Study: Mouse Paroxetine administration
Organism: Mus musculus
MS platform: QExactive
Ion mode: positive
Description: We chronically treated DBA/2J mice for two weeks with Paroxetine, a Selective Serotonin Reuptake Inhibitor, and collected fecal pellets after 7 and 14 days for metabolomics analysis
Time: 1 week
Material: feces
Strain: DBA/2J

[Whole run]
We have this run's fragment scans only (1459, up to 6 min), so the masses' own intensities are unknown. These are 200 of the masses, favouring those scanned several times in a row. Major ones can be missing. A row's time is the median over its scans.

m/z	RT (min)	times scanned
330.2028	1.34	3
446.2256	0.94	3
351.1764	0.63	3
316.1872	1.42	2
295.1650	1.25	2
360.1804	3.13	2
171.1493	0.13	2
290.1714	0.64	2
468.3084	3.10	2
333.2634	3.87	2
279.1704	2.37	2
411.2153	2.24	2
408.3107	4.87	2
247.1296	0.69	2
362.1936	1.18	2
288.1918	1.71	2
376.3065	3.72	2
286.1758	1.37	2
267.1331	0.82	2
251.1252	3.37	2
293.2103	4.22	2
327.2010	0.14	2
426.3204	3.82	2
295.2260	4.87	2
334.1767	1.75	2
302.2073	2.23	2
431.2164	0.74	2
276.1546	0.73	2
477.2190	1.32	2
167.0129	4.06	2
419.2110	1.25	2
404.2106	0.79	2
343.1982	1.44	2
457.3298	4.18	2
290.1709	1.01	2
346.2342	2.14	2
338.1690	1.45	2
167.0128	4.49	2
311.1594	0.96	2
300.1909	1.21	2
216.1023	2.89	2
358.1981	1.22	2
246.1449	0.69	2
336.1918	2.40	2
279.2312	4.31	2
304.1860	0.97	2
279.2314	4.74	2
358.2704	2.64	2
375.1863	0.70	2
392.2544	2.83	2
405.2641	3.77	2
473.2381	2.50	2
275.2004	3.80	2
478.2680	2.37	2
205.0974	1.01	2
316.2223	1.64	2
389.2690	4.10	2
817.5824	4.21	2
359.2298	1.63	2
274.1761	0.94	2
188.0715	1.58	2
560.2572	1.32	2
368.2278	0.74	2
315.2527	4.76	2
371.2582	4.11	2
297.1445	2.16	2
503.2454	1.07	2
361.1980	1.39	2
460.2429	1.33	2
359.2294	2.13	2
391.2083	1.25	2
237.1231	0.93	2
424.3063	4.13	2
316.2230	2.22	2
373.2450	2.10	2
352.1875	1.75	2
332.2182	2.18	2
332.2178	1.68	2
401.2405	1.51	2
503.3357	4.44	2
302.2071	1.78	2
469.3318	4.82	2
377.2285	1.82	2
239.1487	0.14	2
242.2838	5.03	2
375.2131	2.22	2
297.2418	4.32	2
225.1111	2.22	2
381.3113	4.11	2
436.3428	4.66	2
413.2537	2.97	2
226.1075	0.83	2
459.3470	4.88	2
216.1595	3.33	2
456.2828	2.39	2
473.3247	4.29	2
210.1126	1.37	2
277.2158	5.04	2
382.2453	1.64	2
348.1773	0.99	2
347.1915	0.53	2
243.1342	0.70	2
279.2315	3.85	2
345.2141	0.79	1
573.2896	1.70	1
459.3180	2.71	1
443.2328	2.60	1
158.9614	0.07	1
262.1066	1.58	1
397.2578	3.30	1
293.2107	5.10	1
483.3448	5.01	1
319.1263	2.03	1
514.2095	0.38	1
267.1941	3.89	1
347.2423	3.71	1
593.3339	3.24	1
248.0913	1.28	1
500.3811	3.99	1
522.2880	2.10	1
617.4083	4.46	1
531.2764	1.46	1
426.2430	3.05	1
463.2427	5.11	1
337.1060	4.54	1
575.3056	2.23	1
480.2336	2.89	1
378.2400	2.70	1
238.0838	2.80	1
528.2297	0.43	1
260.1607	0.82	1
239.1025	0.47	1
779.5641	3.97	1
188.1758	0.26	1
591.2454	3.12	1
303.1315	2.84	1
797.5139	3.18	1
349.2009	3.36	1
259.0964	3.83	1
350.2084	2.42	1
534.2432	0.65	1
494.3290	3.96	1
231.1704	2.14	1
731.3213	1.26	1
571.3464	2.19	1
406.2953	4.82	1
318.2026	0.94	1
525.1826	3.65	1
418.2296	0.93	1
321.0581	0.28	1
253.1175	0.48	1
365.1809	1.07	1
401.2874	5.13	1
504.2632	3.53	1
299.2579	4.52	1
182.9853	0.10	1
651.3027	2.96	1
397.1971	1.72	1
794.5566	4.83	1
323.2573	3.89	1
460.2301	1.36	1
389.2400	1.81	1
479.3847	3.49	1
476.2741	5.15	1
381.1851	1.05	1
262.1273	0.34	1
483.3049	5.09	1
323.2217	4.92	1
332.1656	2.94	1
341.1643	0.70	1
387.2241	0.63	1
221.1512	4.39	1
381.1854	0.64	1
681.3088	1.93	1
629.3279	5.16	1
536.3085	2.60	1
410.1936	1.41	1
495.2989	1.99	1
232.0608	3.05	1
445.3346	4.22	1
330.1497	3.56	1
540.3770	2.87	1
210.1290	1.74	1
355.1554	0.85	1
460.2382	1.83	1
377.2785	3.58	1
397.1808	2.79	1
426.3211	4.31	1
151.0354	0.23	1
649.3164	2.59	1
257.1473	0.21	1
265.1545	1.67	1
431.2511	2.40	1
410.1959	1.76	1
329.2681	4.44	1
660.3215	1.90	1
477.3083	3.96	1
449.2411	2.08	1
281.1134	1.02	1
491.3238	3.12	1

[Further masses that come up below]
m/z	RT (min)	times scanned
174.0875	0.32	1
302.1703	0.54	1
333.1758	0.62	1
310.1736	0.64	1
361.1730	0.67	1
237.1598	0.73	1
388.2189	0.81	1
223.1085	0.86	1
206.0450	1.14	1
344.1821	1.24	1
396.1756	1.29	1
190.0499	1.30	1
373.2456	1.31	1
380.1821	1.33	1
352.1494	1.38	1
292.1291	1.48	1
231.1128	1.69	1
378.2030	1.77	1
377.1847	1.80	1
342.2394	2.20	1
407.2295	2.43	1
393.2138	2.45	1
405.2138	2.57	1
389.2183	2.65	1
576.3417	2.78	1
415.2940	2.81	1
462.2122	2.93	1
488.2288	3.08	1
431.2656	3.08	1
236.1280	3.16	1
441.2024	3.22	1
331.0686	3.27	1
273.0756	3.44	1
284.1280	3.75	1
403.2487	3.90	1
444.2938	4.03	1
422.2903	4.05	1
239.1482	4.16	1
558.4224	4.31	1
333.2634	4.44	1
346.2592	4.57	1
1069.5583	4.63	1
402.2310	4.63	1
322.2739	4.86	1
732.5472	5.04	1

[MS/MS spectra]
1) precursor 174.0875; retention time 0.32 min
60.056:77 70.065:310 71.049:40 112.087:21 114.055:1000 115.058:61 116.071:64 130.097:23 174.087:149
[M+H]+ of C6H11N3O3; best candidate, uncertain: 2-oxoarginine, N=C(N)NCCCC(=O)C(=O)O.
Annotated peaks: 70.065 = C4H8N+ | 71.049 = C4H7O+ | 114.055 = C5H8NO2+ (loss of CH4N2O) | 116.071 = C5H10NO2+ (loss of CH2N2O) | 174.087 = C6H12N3O3+ (precursor)
Structure candidates for C6H11N3O3 [M+H]+, most likely first: 2-oxoarginine, N=C(N)NCCCC(=O)C(=O)O (0.70) | something else (0.30)

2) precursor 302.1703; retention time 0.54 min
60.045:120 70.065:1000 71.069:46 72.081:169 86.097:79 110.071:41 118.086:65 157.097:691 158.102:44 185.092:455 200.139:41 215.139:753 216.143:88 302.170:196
[M+H]+ of C13H23N3O5; probably Ser-Pro-Val, CC(C)C(NC(=O)C1CCCN1C(=O)C(N)CO)C(=O)O or a near isomer. Class: Carboxylic acids and derivatives.
Annotated peaks: 60.045 = C2H6NO+ | 70.065 = C4H8N+ | 72.081 = C4H10N+ | 86.097 = C5H12N+ | 110.071 = C5H8N3+ | 118.086 = C5H12NO2+ | 157.097 = C7H13N2O2+ | 185.092 = C8H13N2O3+ | 200.139 = C9H18N3O2+ | 215.139 = C10H19N2O3+ (loss of C3H5NO2) | 302.170 = C13H24N3O5+ (precursor)

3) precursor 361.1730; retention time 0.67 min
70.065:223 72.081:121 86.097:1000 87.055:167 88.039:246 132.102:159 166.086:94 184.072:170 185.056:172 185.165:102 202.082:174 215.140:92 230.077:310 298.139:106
Tentatively Asn-Asp-Ile, CCC(C)C(NC(=O)C(CC(=O)O)NC(=O)C(N)CC(N)=O)C(=O)O or a related isomer (C14H24N4O7, [M+H]+).
Annotated peaks: 70.065 = C4H8N+ | 72.081 = C4H10N+ | 86.097 = C5H12N+ | 87.055 = C3H7N2O+ | 88.039 = C3H6NO2+ | 132.102 = C6H14NO2+ | 166.086 = C9H12NO2+ | 184.072 = C7H10N3O3+ | 185.056 = C7H9N2O4+ | 185.165 = C10H21N2O+ | 202.082 = C7H12N3O4+ | 215.140 = C10H19N2O3+ | 230.077 = C8H12N3O5+ | 298.139 = C13H20N3O5+ (loss of CH5NO2)
Structure candidates for C14H24N4O7 [M+H]+, most likely first: Asn-Asp-Ile, CCC(C)C(NC(=O)C(CC(=O)O)NC(=O)C(N)CC(N)=O)C(=O)O (0.31) | Asn-Asp-Leu, CC(C)CC(NC(=O)C(CC(=O)O)NC(=O)C(N)CC(N)=O)C(=O)O (0.06) | something else (0.63)

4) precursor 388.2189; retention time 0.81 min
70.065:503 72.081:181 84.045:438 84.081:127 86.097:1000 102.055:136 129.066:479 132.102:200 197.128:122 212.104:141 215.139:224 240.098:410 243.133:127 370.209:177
Tentatively Gln-Gln-Leu, CC(C)CC(NC(=O)C(CCC(N)=O)NC(=O)C(N)CCC(N)=O)C(=O)O or a related isomer (C16H29N5O6, [M+H]+). Class: Polypeptides.
Annotated peaks: 70.065 = C4H8N+ | 72.081 = C4H10N+ | 84.045 = C4H6NO+ | 84.081 = C5H10N+ | 86.097 = C5H12N+ | 102.055 = C4H8NO2+ | 129.066 = C5H9N2O2+ | 132.102 = C6H14NO2+ | 197.128 = C10H17N2O2+ | 212.104 = C9H14N3O3+ | 215.139 = C10H19N2O3+ | 240.098 = C10H14N3O4+ | 243.133 = C11H19N2O4+ | 370.209 = C16H28N5O5+ (loss of H2O)
Structure candidates for C16H29N5O6 [M+H]+, most likely first: Gln-Gln-Leu, CC(C)CC(NC(=O)C(CCC(N)=O)NC(=O)C(N)CCC(N)=O)C(=O)O (0.43) | Gln-Gln-Ile, CCC(C)C(NC(=O)C(CCC(N)=O)NC(=O)C(N)CCC(N)=O)C(=O)O (0.10) | something else (0.47)

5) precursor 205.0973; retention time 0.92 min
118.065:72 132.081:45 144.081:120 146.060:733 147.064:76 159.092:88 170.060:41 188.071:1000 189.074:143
Neutral formula C11H12N2O2 ([M+H]+); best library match Tryptophan, SMILES NC(Cc1c[nH]c2ccccc12)C(=O)O. Ambiguous: O=C(O)CNCc1c[nH]c2ccccc12 fits too.
Annotated peaks: 118.065 = C8H8N+ (loss of C3H5NO2) | 132.081 = C9H10N+ (loss of C2H3NO2) | 144.081 = C10H10N+ (loss of CH3NO2) | 146.060 = C9H8NO+ (loss of C2H5NO) | 159.092 = C10H11N2+ (loss of CH2O2) | 170.060 = C11H8NO+ (loss of H2O + NH3) | 188.071 = C11H10NO2+ (loss of NH3)

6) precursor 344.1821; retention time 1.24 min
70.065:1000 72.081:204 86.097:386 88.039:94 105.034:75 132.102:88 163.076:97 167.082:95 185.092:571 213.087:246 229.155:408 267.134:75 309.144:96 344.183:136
Tentatively Asp-Pro-Ile, CCC(C)C(NC(=O)C1CCCN1C(=O)C(N)CC(=O)O)C(=O)O or a related isomer (C15H25N3O6, [M+H]+).
Annotated peaks: 70.065 = C4H8N+ | 72.081 = C4H10N+ | 86.097 = C5H12N+ | 88.039 = C3H6NO2+ | 105.034 = C7H5O+ | 132.102 = C6H14NO2+ | 163.076 = C10H11O2+ | 167.082 = C8H11N2O2+ | 185.092 = C8H13N2O3+ | 213.087 = C9H13N2O4+ | 229.155 = C11H21N2O3+ | 267.134 = C13H19N2O4+ (loss of C2H7NO2) | 309.144 = C15H21N2O5+ (loss of H2O + NH3) | 344.183 = C15H26N3O6+ (precursor)
Structure candidates for C15H25N3O6 [M+H]+, most likely first: Asp-Pro-Ile, CCC(C)C(NC(=O)C1CCCN1C(=O)C(N)CC(=O)O)C(=O)O (0.24) | Asp-Pro-Leu, CC(C)CC(NC(=O)C1CCCN1C(=O)C(N)CC(=O)O)C(=O)O (0.16) | something else (0.60)

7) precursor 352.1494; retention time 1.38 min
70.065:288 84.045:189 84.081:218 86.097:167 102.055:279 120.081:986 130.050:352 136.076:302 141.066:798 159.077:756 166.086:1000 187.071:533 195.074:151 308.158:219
Tentatively Gly-Glu-Phe, NCC(=O)NC(CCC(=O)O)C(=O)NC(Cc1ccccc1)C(=O)O or a related isomer (C16H21N3O6, [M+H]+).
Annotated peaks: 70.065 = C4H8N+ | 84.045 = C4H6NO+ | 84.081 = C5H10N+ | 86.097 = C5H12N+ | 102.055 = C4H8NO2+ | 120.081 = C8H10N+ | 130.050 = C5H8NO3+ | 136.076 = C8H10NO+ | 141.066 = C6H9N2O2+ | 159.077 = C6H11N2O3+ | 166.086 = C9H12NO2+ | 187.071 = C7H11N2O4+

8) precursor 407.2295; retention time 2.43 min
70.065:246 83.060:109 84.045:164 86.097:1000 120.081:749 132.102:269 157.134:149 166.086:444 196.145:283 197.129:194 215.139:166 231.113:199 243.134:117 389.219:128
Tentatively Gln-Leu-Phe, CC(C)CC(NC(=O)C(N)CCC(N)=O)C(=O)NC(Cc1ccccc1)C(=O)O or a related isomer (C20H30N4O5, [M+H]+). Class: Polypeptides.
Annotated peaks: 70.065 = C4H8N+ | 83.060 = C4H7N2+ | 84.045 = C4H6NO+ | 86.097 = C5H12N+ | 120.081 = C8H10N+ | 132.102 = C6H14NO2+ | 157.134 = C8H17N2O+ | 166.086 = C9H12NO2+ | 196.145 = C10H18N3O+ | 197.129 = C10H17N2O2+ | 215.139 = C10H19N2O3+ | 231.113 = C13H15N2O2+ | 243.134 = C11H19N2O4+ | 389.219 = C20H29N4O4+ (loss of H2O)
Structure candidates for C20H30N4O5 [M+H]+, most likely first: Gln-Leu-Phe, CC(C)CC(NC(=O)C(N)CCC(N)=O)C(=O)NC(Cc1ccccc1)C(=O)O (0.21) | Gln-Ile-Phe, CCC(C)C(NC(=O)C(N)CCC(N)=O)C(=O)NC(Cc1ccccc1)C(=O)O (0.07) | something else (0.72)

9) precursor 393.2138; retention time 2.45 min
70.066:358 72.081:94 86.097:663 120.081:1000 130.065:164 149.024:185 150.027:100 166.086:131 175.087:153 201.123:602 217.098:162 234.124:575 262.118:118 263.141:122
Tentatively Asn-Phe-Leu, CC(C)CC(NC(=O)C(Cc1ccccc1)NC(=O)C(N)CC(N)=O)C(=O)O or a related isomer (C19H28N4O5, [M+H]+). Class: Polypeptides.
Annotated peaks: 70.066 = C4H8N+ | 72.081 = C4H10N+ | 86.097 = C5H12N+ | 120.081 = C8H10N+ | 130.065 = C9H8N+ | 149.024 = C8H5O3+ | 166.086 = C9H12NO2+ | 175.087 = C10H11N2O+ | 201.123 = C9H17N2O3+ | 217.098 = C12H13N2O2+ | 234.124 = C12H16N3O2+ | 262.118 = C13H16N3O3+ | 263.141 = C17H17N3+•
Structure candidates for C19H28N4O5 [M+H]+, most likely first: Asn-Phe-Leu, CC(C)CC(NC(=O)C(Cc1ccccc1)NC(=O)C(N)CC(N)=O)C(=O)O (0.32) | Asn-Phe-Ile, CCC(C)C(NC(=O)C(Cc1ccccc1)NC(=O)C(N)CC(N)=O)C(=O)O (0.09) | something else (0.59)

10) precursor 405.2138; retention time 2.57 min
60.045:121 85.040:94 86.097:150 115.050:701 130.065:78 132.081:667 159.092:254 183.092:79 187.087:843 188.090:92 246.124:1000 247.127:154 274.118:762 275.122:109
Tentatively CCC(C)C(NC(=O)C(Cc1c[nH]c2ccccc12)NC(=O)C(N)CO)C(=O)O or a related isomer (C20H28N4O5, [M+H]+). Class: Carboxylic acids and derivatives.
Annotated peaks: 60.045 = C2H6NO+ | 85.040 = C3H5N2O+ | 86.097 = C5H12N+ | 115.050 = C4H7N2O2+ | 130.065 = C9H8N+ | 132.081 = C9H10N+ | 159.092 = C10H11N2+ | 183.092 = C12H11N2+ | 187.087 = C11H11N2O+ | 246.124 = C13H16N3O2+ | 274.118 = C14H16N3O3+
Structure candidates for C20H28N4O5 [M+H]+, most likely first: CCC(C)C(NC(=O)C(Cc1c[nH]c2ccccc12)NC(=O)C(N)CO)C(=O)O (0.14) | CC(C)CC(NC(=O)C(Cc1c[nH]c2ccccc12)NC(=O)C(N)CO)C(=O)O (0.10) | something else (0.76)

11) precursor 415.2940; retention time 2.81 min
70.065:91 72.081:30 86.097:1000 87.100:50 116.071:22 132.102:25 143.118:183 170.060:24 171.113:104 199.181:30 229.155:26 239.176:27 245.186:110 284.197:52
Tentatively CC(C)CC(NC(=O)C(CC(C)C)NC(=O)C(NC(=O)C(C)N)C(C)C)C(=O)O or a related isomer (C20H38N4O5, [M+H]+). Class: Polypeptides.
Annotated peaks: 70.065 = C4H8N+ | 86.097 = C5H12N+ | 143.118 = C7H15N2O+ | 171.113 = C8H15N2O2+ | 245.186 = C12H25N2O3+ | 284.197 = C14H26N3O3+

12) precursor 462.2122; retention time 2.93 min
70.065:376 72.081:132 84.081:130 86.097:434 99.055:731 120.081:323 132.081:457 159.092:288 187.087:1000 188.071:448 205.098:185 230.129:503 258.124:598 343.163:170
[M+H]+ of C25H27N5O4; probably CC(N)C(=O)NC(Cc1c[nH]c2ccccc12)C(=O)NC(Cc1c[nH]c2ccccc12)C(=O)O or a near isomer. Class: Polypeptides.
Annotated peaks: 70.065 = C4H8N+ | 72.081 = C4H10N+ | 84.081 = C5H10N+ | 86.097 = C5H12N+ | 99.055 = C4H7N2O+ | 120.081 = C8H10N+ | 132.081 = C9H10N+ | 159.092 = C10H11N2+ | 187.087 = C11H11N2O+ | 188.071 = C11H10NO2+ | 205.098 = C11H13N2O2+ | 230.129 = C13H16N3O+ | 258.124 = C14H16N3O2+ | 343.163 = C17H21N5O3+•

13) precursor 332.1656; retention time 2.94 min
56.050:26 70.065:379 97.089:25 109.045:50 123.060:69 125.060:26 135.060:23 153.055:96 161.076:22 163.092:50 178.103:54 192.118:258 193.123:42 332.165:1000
[M+H]+ of C19H22FNO3; best candidate, uncertain: COc1cc(OCC2CNCCC2c2ccc(F)cc2)ccc1O. Class: Piperidines.
Annotated peaks: 56.050 = C3H6N+ | 70.065 = C4H8N+ | 109.045 = C7H6F+ | 123.060 = C8H8F+ | 125.060 = C7H9O2+ | 135.060 = C9H8F+ | 153.055 = C8H9O3+ | 161.076 = C11H10F+ | 163.092 = C11H12F+ | 178.103 = C11H13FN+ | 192.118 = C12H15FN+ | 332.165 = C19H23FNO3+ (precursor)
Structure candidates for C19H22FNO3 [M+H]+, most likely first: COc1cc(OCC2CNCCC2c2ccc(F)cc2)ccc1O (0.63) | COc1ccc(OCC2CNCCC2c2ccc(F)cc2)cc1O (0.07) | something else (0.30)

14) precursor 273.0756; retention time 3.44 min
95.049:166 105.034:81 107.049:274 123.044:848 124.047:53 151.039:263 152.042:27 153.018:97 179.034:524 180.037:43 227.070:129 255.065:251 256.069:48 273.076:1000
[M+H]+ of C15H12O5; best candidate, uncertain: BIDD:ER0071, O=C1c2c(O)cc(O)cc2OCC1c1ccc(O)cc1. Class: Isoflavonoids.
Annotated peaks: 95.049 = C6H7O+ | 105.034 = C7H5O+ | 107.049 = C7H7O+ | 123.044 = C7H7O2+ | 151.039 = C8H7O3+ | 153.018 = C7H5O4+ | 179.034 = C9H7O4+ (loss of C6H6O) | 227.070 = C14H11O3+ (loss of CH2O2) | 255.065 = C15H11O4+ (loss of H2O) | 273.076 = C15H13O5+ (precursor)
Structure candidates for C15H12O5 [M+H]+, most likely first: BIDD:ER0071, O=C1c2c(O)cc(O)cc2OCC1c1ccc(O)cc1 (0.52) | 6-Hydroxydihydrodaidzein, O=C1c2cc(O)c(O)cc2OCC1c1ccc(O)cc1 (0.18) | 8-Hydroxydihydrodaidzein, O=C1c2ccc(O)c(O)c2OCC1c1ccc(O)cc1 (0.05) | 7,8-dihydroxy-3-(4-hydroxyphenyl)-3,4-dihydrochromen-2-one, O=C1Oc2c(ccc(O)c2O)CC1c1ccc(O)cc1 (0.04) | something else (0.21)

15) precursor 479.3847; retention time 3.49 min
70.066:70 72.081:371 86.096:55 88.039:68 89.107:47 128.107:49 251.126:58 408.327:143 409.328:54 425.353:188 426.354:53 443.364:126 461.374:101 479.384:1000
Level 3: C28H50N2O4 | [M+H]+ | Putrescine-CA or isomer | CC(CCC(=O)NCCCCN)C1CCC2C3C(O)CC4CC(O)CCC4(C)C3CC(O)C12C.
Annotated peaks: 72.081 = C4H10N+ | 89.107 = C4H13N2+ | 128.107 = C7H14NO+ | 408.327 = C28H42NO+ | 425.353 = C28H45N2O+ (loss of 3 H2O) | 443.364 = C28H47N2O2+ (loss of 2 H2O) | 461.374 = C28H49N2O3+ (loss of H2O) | 479.384 = C28H51N2O4+ (precursor)

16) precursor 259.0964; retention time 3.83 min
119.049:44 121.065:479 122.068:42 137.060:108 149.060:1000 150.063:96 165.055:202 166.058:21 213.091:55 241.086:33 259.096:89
C15H14O4, seen as [M+H]+; assigned to O-Desmethylangolensin, CC(C(=O)c1ccc(O)cc1O)c1ccc(O)cc1.
Annotated peaks: 119.049 = C8H7O+ | 121.065 = C8H9O+ (piece *C(C)c1ccc(O)cc1) | 137.060 = C8H9O2+ | 149.060 = C9H9O2+ (piece *C(=O)C(C)c1ccc(O)cc1) | 165.055 = C9H9O3+ (piece *C(C)C(=O)c1ccc(O)cc1O) | 213.091 = C14H13O2+ (loss of CH2O2) | 259.096 = C15H15O4+ (precursor)
Structure candidates for C15H14O4 [M+H]+, most likely first: O-Desmethylangolensin, CC(C(=O)c1ccc(O)cc1O)c1ccc(O)cc1 (0.97) | something else (0.03)

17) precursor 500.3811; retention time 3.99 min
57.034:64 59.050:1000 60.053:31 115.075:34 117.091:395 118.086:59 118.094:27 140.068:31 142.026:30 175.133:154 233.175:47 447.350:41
[M+NH4]+ of C24H50O9, probably PPG (8), CC(O)COC(C)COC(C)COC(C)COC(C)COC(C)COC(C)COC(C)CO. Class: Organooxygen compounds.
Annotated peaks: 57.034 = C3H5O+ | 59.050 = C3H7O+ | 117.091 = C6H13O2+ | 175.133 = C9H19O3+ | 233.175 = C12H25O4+
Structure candidates for C24H50O9 [M+NH4]+, most likely first: PPG (8), CC(O)COC(C)COC(C)COC(C)COC(C)COC(C)COC(C)COC(C)CO (0.72) | CC(O)COC(C)COC(C)COC(C)COCC(C)OCC(C)OCC(C)OCC(C)O (0.06) | something else (0.22)

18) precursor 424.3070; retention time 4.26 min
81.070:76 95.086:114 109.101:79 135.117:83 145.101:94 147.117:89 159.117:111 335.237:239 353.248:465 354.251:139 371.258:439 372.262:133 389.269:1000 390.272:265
[M+NH4]+ of C24H38O5; probably CC(CCC(=O)O)C1CCC2C3C(=O)C(O)C4CC(O)CCC4(C)C3CCC12C or a near isomer.
Annotated peaks: 81.070 = C6H9+ | 95.086 = C7H11+ | 109.101 = C8H13+ | 135.117 = C10H15+ | 145.101 = C11H13+ | 147.117 = C11H15+ | 159.117 = C12H15+ | 335.237 = C24H31O+ | 353.248 = C24H33O2+ | 371.258 = C24H35O3+ (loss of 2 H2O + NH3) | 389.269 = C24H37O4+ (loss of H2O + NH3)
Structure candidates for C24H38O5 [M+NH4]+, most likely first: CC(CCC(=O)O)C1CCC2C3C(=O)C(O)C4CC(O)CCC4(C)C3CCC12C (0.14) | something else (0.86)

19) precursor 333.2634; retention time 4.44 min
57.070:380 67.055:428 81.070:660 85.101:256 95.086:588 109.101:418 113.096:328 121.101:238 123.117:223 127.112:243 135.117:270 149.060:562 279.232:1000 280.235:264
Tentatively 9,10,11-trihydroxyoctadecanoic acid, CCCCCCCC(O)C(O)C(O)CCCCCCCC(=O)O or a related isomer (C18H36O5, [M+H]+).
Annotated peaks: 57.070 = C4H9+ | 67.055 = C5H7+ | 81.070 = C6H9+ | 85.101 = C6H13+ | 95.086 = C7H11+ | 109.101 = C8H13+ | 113.096 = C7H13O+ | 121.101 = C9H13+ | 123.117 = C9H15+ | 127.112 = C8H15O+ | 135.117 = C10H15+ | 279.232 = C18H31O2+ (loss of 3 H2O)
Structure candidates for C18H36O5 [M+H]+, most likely first: 9,10,11-trihydroxyoctadecanoic acid, CCCCCCCC(O)C(O)C(O)CCCCCCCC(=O)O (0.08) | Isophloionolic acid, O=C(O)CCCCCCCC(O)C(O)CCCCCCCCO (0.05) | 9,10,12-trihydroxyoctadecanoic acid, CCCCCCC(O)CC(O)C(O)CCCCCCCC(=O)O (0.03) | something else (0.84)

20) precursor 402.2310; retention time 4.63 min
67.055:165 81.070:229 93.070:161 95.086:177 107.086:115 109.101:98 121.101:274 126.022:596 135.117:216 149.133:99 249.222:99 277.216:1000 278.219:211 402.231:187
Tentatively the lipid FA 18:3;O amide of taurine (C20H35NO5S, [M+H]+).
Annotated peaks: 67.055 = C5H7+ | 81.070 = C6H9+ | 93.070 = C7H9+ | 95.086 = C7H11+ | 107.086 = C8H11+ | 109.101 = C8H13+ | 121.101 = C9H13+ | 126.022 = C2H8NO3S+ | 135.117 = C10H15+ | 149.133 = C11H17+ | 249.222 = C17H29O+ | 277.216 = C18H29O2+ | 402.231 = C20H36NO5S+ (precursor)

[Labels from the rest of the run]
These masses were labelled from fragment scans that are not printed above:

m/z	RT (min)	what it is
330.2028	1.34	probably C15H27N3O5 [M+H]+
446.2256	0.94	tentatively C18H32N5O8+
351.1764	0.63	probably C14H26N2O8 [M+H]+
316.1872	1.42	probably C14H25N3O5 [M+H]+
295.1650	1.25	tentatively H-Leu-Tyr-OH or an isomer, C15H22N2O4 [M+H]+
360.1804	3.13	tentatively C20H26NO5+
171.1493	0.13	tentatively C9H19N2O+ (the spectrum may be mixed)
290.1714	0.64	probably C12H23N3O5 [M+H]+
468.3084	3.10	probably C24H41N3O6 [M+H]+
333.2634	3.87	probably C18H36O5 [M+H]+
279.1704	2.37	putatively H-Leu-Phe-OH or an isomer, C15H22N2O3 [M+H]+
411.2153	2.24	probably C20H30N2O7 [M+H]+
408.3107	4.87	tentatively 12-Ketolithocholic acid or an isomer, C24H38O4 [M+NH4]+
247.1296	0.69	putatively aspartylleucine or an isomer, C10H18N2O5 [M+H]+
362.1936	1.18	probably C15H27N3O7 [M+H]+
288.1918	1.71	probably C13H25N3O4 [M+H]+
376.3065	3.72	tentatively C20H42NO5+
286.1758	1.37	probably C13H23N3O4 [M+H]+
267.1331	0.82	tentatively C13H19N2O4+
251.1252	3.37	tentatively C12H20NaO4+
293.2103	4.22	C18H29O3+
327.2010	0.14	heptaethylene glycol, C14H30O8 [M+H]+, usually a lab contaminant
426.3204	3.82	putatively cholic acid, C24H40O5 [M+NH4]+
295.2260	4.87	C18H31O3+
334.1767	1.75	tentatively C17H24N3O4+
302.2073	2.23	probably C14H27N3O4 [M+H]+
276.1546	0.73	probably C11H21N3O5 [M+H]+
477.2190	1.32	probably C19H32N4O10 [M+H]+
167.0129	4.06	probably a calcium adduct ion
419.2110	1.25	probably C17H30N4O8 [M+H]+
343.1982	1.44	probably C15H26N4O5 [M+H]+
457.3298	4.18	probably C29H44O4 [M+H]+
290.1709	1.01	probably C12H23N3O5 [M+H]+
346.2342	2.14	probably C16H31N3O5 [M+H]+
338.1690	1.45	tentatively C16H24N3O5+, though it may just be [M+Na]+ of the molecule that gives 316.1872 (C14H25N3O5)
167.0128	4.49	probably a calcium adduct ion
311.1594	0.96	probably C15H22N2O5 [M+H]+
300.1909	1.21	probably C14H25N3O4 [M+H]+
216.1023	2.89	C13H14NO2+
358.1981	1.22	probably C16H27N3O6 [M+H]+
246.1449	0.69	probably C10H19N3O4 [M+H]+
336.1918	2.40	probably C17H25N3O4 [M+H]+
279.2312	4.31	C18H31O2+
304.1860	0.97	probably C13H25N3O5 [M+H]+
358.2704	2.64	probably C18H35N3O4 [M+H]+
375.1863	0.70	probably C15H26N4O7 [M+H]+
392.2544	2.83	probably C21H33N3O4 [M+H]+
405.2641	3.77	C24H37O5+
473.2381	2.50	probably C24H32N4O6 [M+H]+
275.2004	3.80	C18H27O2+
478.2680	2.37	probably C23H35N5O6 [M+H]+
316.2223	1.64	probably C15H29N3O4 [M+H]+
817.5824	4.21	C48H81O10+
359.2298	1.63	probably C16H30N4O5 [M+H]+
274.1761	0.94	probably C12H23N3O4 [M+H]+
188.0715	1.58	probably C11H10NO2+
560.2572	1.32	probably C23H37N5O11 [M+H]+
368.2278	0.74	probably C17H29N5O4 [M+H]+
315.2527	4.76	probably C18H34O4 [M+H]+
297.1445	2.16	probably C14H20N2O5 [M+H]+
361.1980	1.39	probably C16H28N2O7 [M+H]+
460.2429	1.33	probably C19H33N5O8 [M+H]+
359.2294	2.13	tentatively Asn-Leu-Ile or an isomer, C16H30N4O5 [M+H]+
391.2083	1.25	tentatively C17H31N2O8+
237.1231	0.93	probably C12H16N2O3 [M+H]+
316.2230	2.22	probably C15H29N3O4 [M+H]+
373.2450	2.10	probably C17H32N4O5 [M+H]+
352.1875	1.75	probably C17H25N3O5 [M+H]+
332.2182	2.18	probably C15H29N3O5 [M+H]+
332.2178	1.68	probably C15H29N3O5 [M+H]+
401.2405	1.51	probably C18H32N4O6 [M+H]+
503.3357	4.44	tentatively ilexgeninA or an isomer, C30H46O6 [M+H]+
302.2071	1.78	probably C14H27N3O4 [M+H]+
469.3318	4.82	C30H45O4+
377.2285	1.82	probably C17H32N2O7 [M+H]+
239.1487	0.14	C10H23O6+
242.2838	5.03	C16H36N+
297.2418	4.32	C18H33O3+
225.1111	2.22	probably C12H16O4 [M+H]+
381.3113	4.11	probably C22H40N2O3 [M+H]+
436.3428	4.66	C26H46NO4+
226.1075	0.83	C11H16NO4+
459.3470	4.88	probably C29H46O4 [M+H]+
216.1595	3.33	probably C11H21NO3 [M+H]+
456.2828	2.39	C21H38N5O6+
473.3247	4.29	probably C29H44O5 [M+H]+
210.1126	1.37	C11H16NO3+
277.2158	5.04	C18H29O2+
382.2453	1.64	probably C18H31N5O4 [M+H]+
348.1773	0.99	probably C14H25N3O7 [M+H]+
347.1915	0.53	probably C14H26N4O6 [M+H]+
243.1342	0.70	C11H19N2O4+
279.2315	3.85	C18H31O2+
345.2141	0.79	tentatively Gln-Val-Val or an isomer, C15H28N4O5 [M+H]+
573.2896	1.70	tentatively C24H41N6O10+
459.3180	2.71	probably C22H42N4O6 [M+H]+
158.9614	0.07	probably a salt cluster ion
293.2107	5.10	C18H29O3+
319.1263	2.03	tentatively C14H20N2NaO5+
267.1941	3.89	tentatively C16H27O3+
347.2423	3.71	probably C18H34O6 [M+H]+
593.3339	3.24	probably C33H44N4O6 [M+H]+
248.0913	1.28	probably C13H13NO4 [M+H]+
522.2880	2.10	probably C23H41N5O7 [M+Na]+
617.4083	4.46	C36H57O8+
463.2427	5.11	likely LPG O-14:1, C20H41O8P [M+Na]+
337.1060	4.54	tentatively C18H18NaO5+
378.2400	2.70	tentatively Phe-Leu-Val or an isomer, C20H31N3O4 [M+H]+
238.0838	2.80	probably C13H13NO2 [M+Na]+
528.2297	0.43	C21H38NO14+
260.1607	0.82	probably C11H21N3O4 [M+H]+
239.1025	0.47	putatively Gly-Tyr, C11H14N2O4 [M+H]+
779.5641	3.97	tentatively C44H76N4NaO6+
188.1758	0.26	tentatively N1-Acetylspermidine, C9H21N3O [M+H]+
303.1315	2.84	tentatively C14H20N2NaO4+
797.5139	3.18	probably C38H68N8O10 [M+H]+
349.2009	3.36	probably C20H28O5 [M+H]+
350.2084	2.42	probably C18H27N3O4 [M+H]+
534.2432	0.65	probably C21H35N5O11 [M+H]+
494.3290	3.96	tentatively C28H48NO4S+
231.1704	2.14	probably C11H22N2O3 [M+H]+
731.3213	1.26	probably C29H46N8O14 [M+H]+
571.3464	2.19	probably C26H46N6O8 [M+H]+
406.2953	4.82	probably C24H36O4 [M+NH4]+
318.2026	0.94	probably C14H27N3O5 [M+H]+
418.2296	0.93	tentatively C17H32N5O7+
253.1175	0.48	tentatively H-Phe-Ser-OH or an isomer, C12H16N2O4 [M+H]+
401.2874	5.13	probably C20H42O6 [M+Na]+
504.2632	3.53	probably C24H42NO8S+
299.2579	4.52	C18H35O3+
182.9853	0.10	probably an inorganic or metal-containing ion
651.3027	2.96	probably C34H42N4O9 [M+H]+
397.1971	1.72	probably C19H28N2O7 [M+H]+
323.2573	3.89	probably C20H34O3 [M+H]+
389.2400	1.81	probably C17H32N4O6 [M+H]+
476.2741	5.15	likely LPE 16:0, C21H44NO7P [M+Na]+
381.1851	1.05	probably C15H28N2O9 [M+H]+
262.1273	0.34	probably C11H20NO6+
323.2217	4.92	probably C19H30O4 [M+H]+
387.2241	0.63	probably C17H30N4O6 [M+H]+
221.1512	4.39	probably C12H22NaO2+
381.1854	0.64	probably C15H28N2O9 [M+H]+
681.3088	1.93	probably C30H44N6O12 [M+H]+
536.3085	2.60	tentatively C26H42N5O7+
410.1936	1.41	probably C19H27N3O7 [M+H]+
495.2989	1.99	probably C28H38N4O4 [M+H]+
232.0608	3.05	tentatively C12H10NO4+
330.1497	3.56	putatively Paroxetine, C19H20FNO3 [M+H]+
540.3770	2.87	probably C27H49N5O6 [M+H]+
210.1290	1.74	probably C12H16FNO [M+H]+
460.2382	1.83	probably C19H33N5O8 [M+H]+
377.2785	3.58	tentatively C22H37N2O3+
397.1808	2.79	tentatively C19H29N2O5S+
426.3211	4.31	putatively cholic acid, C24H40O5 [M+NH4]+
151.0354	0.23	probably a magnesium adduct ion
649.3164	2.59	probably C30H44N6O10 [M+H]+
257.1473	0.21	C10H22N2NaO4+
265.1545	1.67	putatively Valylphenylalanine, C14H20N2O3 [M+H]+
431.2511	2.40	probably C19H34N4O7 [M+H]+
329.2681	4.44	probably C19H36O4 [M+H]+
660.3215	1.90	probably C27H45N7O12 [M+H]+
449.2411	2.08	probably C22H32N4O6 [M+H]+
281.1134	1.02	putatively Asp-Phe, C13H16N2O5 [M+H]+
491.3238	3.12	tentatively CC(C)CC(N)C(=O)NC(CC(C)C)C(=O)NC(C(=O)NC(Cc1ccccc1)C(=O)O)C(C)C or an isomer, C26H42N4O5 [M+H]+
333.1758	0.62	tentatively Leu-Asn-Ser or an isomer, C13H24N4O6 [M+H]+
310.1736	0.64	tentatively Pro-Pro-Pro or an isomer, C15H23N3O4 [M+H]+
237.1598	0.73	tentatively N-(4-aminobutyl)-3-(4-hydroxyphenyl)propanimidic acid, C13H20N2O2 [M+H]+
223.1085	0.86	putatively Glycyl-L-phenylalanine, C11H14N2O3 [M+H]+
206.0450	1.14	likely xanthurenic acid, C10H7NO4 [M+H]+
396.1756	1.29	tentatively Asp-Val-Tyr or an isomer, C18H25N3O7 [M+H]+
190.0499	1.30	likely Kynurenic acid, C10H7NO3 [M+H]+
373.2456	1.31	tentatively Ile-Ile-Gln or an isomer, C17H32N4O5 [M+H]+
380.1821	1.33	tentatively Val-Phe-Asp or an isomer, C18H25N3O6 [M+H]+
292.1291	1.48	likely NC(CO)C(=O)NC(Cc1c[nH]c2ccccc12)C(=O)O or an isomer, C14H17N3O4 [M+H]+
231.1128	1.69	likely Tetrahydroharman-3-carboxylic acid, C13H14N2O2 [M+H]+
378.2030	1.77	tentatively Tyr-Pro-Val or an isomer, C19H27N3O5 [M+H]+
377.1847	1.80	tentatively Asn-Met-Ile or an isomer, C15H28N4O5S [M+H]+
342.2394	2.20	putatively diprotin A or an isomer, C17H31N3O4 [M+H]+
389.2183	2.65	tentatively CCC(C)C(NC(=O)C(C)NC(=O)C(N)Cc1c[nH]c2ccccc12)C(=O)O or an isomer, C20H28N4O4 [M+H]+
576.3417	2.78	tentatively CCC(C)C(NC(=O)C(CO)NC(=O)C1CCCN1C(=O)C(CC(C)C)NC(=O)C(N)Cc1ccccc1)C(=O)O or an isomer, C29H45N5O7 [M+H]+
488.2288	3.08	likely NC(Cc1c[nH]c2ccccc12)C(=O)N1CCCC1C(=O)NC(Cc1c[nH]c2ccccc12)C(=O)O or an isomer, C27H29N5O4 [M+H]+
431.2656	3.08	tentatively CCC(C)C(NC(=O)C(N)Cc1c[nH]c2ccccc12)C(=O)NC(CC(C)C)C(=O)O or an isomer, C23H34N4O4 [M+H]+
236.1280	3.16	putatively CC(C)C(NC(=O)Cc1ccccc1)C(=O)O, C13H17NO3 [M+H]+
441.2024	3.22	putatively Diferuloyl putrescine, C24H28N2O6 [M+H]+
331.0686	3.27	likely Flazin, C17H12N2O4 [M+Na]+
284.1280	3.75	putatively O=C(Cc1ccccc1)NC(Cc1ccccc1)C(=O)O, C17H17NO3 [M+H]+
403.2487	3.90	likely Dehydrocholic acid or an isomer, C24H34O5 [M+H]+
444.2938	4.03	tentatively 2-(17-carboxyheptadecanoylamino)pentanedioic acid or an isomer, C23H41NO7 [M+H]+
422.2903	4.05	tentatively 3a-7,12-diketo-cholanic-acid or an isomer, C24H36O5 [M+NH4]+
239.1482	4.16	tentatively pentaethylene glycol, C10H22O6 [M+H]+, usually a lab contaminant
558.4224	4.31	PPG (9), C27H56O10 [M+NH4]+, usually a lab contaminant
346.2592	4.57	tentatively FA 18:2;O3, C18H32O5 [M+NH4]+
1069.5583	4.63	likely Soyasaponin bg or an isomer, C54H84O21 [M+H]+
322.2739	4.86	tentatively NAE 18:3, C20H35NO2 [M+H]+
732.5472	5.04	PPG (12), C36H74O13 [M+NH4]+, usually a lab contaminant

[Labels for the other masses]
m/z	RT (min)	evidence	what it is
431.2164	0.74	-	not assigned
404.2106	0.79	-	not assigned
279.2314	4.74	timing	probably [M+H-2H2O]+ of the molecule that gives 315.2527 (C18H34O4)
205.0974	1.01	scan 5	putatively Tryptophan or an isomer, C11H12N2O2 [M+H]+
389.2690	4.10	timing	probably [M+H-H2O]+ of the molecule that gives 424.3063 (C24H38O5)
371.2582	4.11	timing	probably [M+H-2H2O]+ of the molecule that gives 424.3063 (C24H38O5)
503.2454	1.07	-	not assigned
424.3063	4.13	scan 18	likely CC(CCC(=O)O)C1CCC2C3C(=O)C(O)C4CC(O)CCC4(C)C3CCC12C or an isomer, C24H38O5 [M+NH4]+
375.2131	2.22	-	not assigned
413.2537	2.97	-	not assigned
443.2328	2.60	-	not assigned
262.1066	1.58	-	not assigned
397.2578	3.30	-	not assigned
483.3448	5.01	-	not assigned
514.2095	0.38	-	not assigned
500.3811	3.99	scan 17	likely PPG (8), C24H50O9 [M+NH4]+, usually a lab contaminant
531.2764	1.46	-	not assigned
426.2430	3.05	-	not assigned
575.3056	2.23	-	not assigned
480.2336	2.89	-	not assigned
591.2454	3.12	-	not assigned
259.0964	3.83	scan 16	O-Desmethylangolensin, C15H14O4 [M+H]+
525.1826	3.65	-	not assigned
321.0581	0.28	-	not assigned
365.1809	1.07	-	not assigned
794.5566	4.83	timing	probably [2M+NH4]+ of the molecule that gives 406.2953 (C24H36O4)
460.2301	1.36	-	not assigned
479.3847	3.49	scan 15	tentatively Putrescine-CA or an isomer, C28H50N2O4 [M+H]+
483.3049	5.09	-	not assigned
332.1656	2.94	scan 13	tentatively COc1cc(OCC2CNCCC2c2ccc(F)cc2)ccc1O, C19H22FNO3 [M+H]+
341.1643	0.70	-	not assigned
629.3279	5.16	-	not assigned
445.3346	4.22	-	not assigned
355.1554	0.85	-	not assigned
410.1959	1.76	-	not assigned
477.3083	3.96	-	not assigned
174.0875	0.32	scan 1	tentatively 2-oxoarginine, C6H11N3O3 [M+H]+
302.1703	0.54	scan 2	likely Ser-Pro-Val or an isomer, C13H23N3O5 [M+H]+
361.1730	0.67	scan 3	tentatively Asn-Asp-Ile or an isomer, C14H24N4O7 [M+H]+
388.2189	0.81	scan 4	tentatively Gln-Gln-Leu or an isomer, C16H29N5O6 [M+H]+
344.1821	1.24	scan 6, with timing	tentatively Asp-Pro-Ile or an isomer, C15H25N3O6 [M+H]+, though it may just be [M+H-H2O]+ of the molecule that gives 362.1936 (C15H27N3O7)
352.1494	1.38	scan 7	tentatively Gly-Glu-Phe or an isomer, C16H21N3O6 [M+H]+
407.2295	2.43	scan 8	tentatively Gln-Leu-Phe or an isomer, C20H30N4O5 [M+H]+
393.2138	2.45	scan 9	tentatively Asn-Phe-Leu or an isomer, C19H28N4O5 [M+H]+
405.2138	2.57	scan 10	tentatively CCC(C)C(NC(=O)C(Cc1c[nH]c2ccccc12)NC(=O)C(N)CO)C(=O)O or an isomer, C20H28N4O5 [M+H]+
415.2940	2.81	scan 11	tentatively CC(C)CC(NC(=O)C(CC(C)C)NC(=O)C(NC(=O)C(C)N)C(C)C)C(=O)O or an isomer, C20H38N4O5 [M+H]+
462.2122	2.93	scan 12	likely CC(N)C(=O)NC(Cc1c[nH]c2ccccc12)C(=O)NC(Cc1c[nH]c2ccccc12)C(=O)O or an isomer, C25H27N5O4 [M+H]+
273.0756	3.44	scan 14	tentatively BIDD:ER0071, C15H12O5 [M+H]+
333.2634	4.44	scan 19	tentatively 9,10,11-trihydroxyoctadecanoic acid or an isomer, C18H36O5 [M+H]+
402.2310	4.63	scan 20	tentatively FA 18:3;O amide of taurine, C20H35NO5S [M+H]+

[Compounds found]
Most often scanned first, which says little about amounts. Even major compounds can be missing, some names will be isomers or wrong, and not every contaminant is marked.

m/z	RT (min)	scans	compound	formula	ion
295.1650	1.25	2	tentatively H-Leu-Tyr-OH or an isomer	C15H22N2O4	[M+H]+
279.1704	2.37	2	putatively H-Leu-Phe-OH or an isomer	C15H22N2O3	[M+H]+
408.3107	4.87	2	tentatively 12-Ketolithocholic acid or an isomer	C24H38O4	[M+NH4]+
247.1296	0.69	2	putatively aspartylleucine or an isomer	C10H18N2O5	[M+H]+
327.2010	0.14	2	heptaethylene glycol, usually a lab contaminant	C14H30O8	[M+H]+
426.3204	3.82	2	putatively cholic acid	C24H40O5	[M+NH4]+
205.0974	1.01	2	putatively Tryptophan or an isomer	C11H12N2O2	[M+H]+
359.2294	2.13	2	tentatively Asn-Leu-Ile or an isomer	C16H30N4O5	[M+H]+
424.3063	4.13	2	likely CC(CCC(=O)O)C1CCC2C3C(=O)C(O)C4CC(O)CCC4(C)C3CCC12C or an isomer	C24H38O5	[M+NH4]+
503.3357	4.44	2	tentatively ilexgeninA or an isomer	C30H46O6	[M+H]+
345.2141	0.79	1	tentatively Gln-Val-Val or an isomer	C15H28N4O5	[M+H]+
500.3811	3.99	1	likely PPG (8), usually a lab contaminant	C24H50O9	[M+NH4]+
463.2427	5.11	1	likely LPG O-14:1	C20H41O8P	[M+Na]+
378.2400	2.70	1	tentatively Phe-Leu-Val or an isomer	C20H31N3O4	[M+H]+
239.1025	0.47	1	putatively Gly-Tyr	C11H14N2O4	[M+H]+
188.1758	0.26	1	tentatively N1-Acetylspermidine	C9H21N3O	[M+H]+
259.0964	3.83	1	O-Desmethylangolensin	C15H14O4	[M+H]+
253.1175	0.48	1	tentatively H-Phe-Ser-OH or an isomer	C12H16N2O4	[M+H]+
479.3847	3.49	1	tentatively Putrescine-CA or an isomer	C28H50N2O4	[M+H]+
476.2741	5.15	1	likely LPE 16:0	C21H44NO7P	[M+Na]+
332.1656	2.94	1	tentatively COc1cc(OCC2CNCCC2c2ccc(F)cc2)ccc1O	C19H22FNO3	[M+H]+
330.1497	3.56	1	putatively Paroxetine	C19H20FNO3	[M+H]+
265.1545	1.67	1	putatively Valylphenylalanine	C14H20N2O3	[M+H]+
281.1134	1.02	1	putatively Asp-Phe	C13H16N2O5	[M+H]+
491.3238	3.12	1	tentatively CC(C)CC(N)C(=O)NC(CC(C)C)C(=O)NC(C(=O)NC(Cc1ccccc1)C(=O)O)C(C)C or an isomer	C26H42N4O5	[M+H]+
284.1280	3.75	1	putatively O=C(Cc1ccccc1)NC(Cc1ccccc1)C(=O)O	C17H17NO3	[M+H]+
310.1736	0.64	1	tentatively Pro-Pro-Pro or an isomer	C15H23N3O4	[M+H]+
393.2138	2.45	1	tentatively Asn-Phe-Leu or an isomer	C19H28N4O5	[M+H]+
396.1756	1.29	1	tentatively Asp-Val-Tyr or an isomer	C18H25N3O7	[M+H]+
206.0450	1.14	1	likely xanthurenic acid	C10H7NO4	[M+H]+
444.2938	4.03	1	tentatively 2-(17-carboxyheptadecanoylamino)pentanedioic acid or an isomer	C23H41NO7	[M+H]+
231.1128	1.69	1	likely Tetrahydroharman-3-carboxylic acid	C13H14N2O2	[M+H]+
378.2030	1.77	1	tentatively Tyr-Pro-Val or an isomer	C19H27N3O5	[M+H]+
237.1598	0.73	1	tentatively N-(4-aminobutyl)-3-(4-hydroxyphenyl)propanimidic acid	C13H20N2O2	[M+H]+
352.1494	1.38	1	tentatively Gly-Glu-Phe or an isomer	C16H21N3O6	[M+H]+
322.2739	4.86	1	tentatively NAE 18:3	C20H35NO2	[M+H]+
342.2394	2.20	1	putatively diprotin A or an isomer	C17H31N3O4	[M+H]+
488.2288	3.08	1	likely NC(Cc1c[nH]c2ccccc12)C(=O)N1CCCC1C(=O)NC(Cc1c[nH]c2ccccc12)C(=O)O or an isomer	C27H29N5O4	[M+H]+
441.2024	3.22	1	putatively Diferuloyl putrescine	C24H28N2O6	[M+H]+
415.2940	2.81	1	tentatively CC(C)CC(NC(=O)C(CC(C)C)NC(=O)C(NC(=O)C(C)N)C(C)C)C(=O)O or an isomer	C20H38N4O5	[M+H]+
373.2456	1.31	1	tentatively Ile-Ile-Gln or an isomer	C17H32N4O5	[M+H]+
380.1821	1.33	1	tentatively Val-Phe-Asp or an isomer	C18H25N3O6	[M+H]+
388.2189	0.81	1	tentatively Gln-Gln-Leu or an isomer	C16H29N5O6	[M+H]+
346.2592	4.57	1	tentatively FA 18:2;O3	C18H32O5	[M+NH4]+
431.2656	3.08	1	tentatively CCC(C)C(NC(=O)C(N)Cc1c[nH]c2ccccc12)C(=O)NC(CC(C)C)C(=O)O or an isomer	C23H34N4O4	[M+H]+
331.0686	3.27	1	likely Flazin	C17H12N2O4	[M+Na]+
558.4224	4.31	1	PPG (9), usually a lab contaminant	C27H56O10	[M+NH4]+
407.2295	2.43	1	tentatively Gln-Leu-Phe or an isomer	C20H30N4O5	[M+H]+
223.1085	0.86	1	putatively Glycyl-L-phenylalanine	C11H14N2O3	[M+H]+
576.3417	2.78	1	tentatively CCC(C)C(NC(=O)C(CO)NC(=O)C1CCCN1C(=O)C(CC(C)C)NC(=O)C(N)Cc1ccccc1)C(=O)O or an isomer	C29H45N5O7	[M+H]+
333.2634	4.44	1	tentatively 9,10,11-trihydroxyoctadecanoic acid or an isomer	C18H36O5	[M+H]+
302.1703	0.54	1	likely Ser-Pro-Val or an isomer	C13H23N3O5	[M+H]+
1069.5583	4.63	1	likely Soyasaponin bg or an isomer	C54H84O21	[M+H]+
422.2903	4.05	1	tentatively 3a-7,12-diketo-cholanic-acid or an isomer	C24H36O5	[M+NH4]+
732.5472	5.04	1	PPG (12), usually a lab contaminant	C36H74O13	[M+NH4]+
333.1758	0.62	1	tentatively Leu-Asn-Ser or an isomer	C13H24N4O6	[M+H]+
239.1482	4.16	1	tentatively pentaethylene glycol, usually a lab contaminant	C10H22O6	[M+H]+
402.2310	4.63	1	tentatively FA 18:3;O amide of taurine	C20H35NO5S	[M+H]+
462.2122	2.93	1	likely CC(N)C(=O)NC(Cc1c[nH]c2ccccc12)C(=O)NC(Cc1c[nH]c2ccccc12)C(=O)O or an isomer	C25H27N5O4	[M+H]+
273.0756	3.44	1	tentatively BIDD:ER0071	C15H12O5	[M+H]+
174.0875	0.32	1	tentatively 2-oxoarginine	C6H11N3O3	[M+H]+
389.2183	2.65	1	tentatively CCC(C)C(NC(=O)C(C)NC(=O)C(N)Cc1c[nH]c2ccccc12)C(=O)O or an isomer	C20H28N4O4	[M+H]+
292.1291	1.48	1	likely NC(CO)C(=O)NC(Cc1c[nH]c2ccccc12)C(=O)O or an isomer	C14H17N3O4	[M+H]+
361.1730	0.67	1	tentatively Asn-Asp-Ile or an isomer	C14H24N4O7	[M+H]+
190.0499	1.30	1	likely Kynurenic acid	C10H7NO3	[M+H]+
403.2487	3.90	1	likely Dehydrocholic acid or an isomer	C24H34O5	[M+H]+
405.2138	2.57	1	tentatively CCC(C)C(NC(=O)C(Cc1c[nH]c2ccccc12)NC(=O)C(N)CO)C(=O)O or an isomer	C20H28N4O5	[M+H]+
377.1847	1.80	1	tentatively Asn-Met-Ile or an isomer	C15H28N4O5S	[M+H]+
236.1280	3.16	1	putatively CC(C)C(NC(=O)Cc1ccccc1)C(=O)O	C13H17NO3	[M+H]+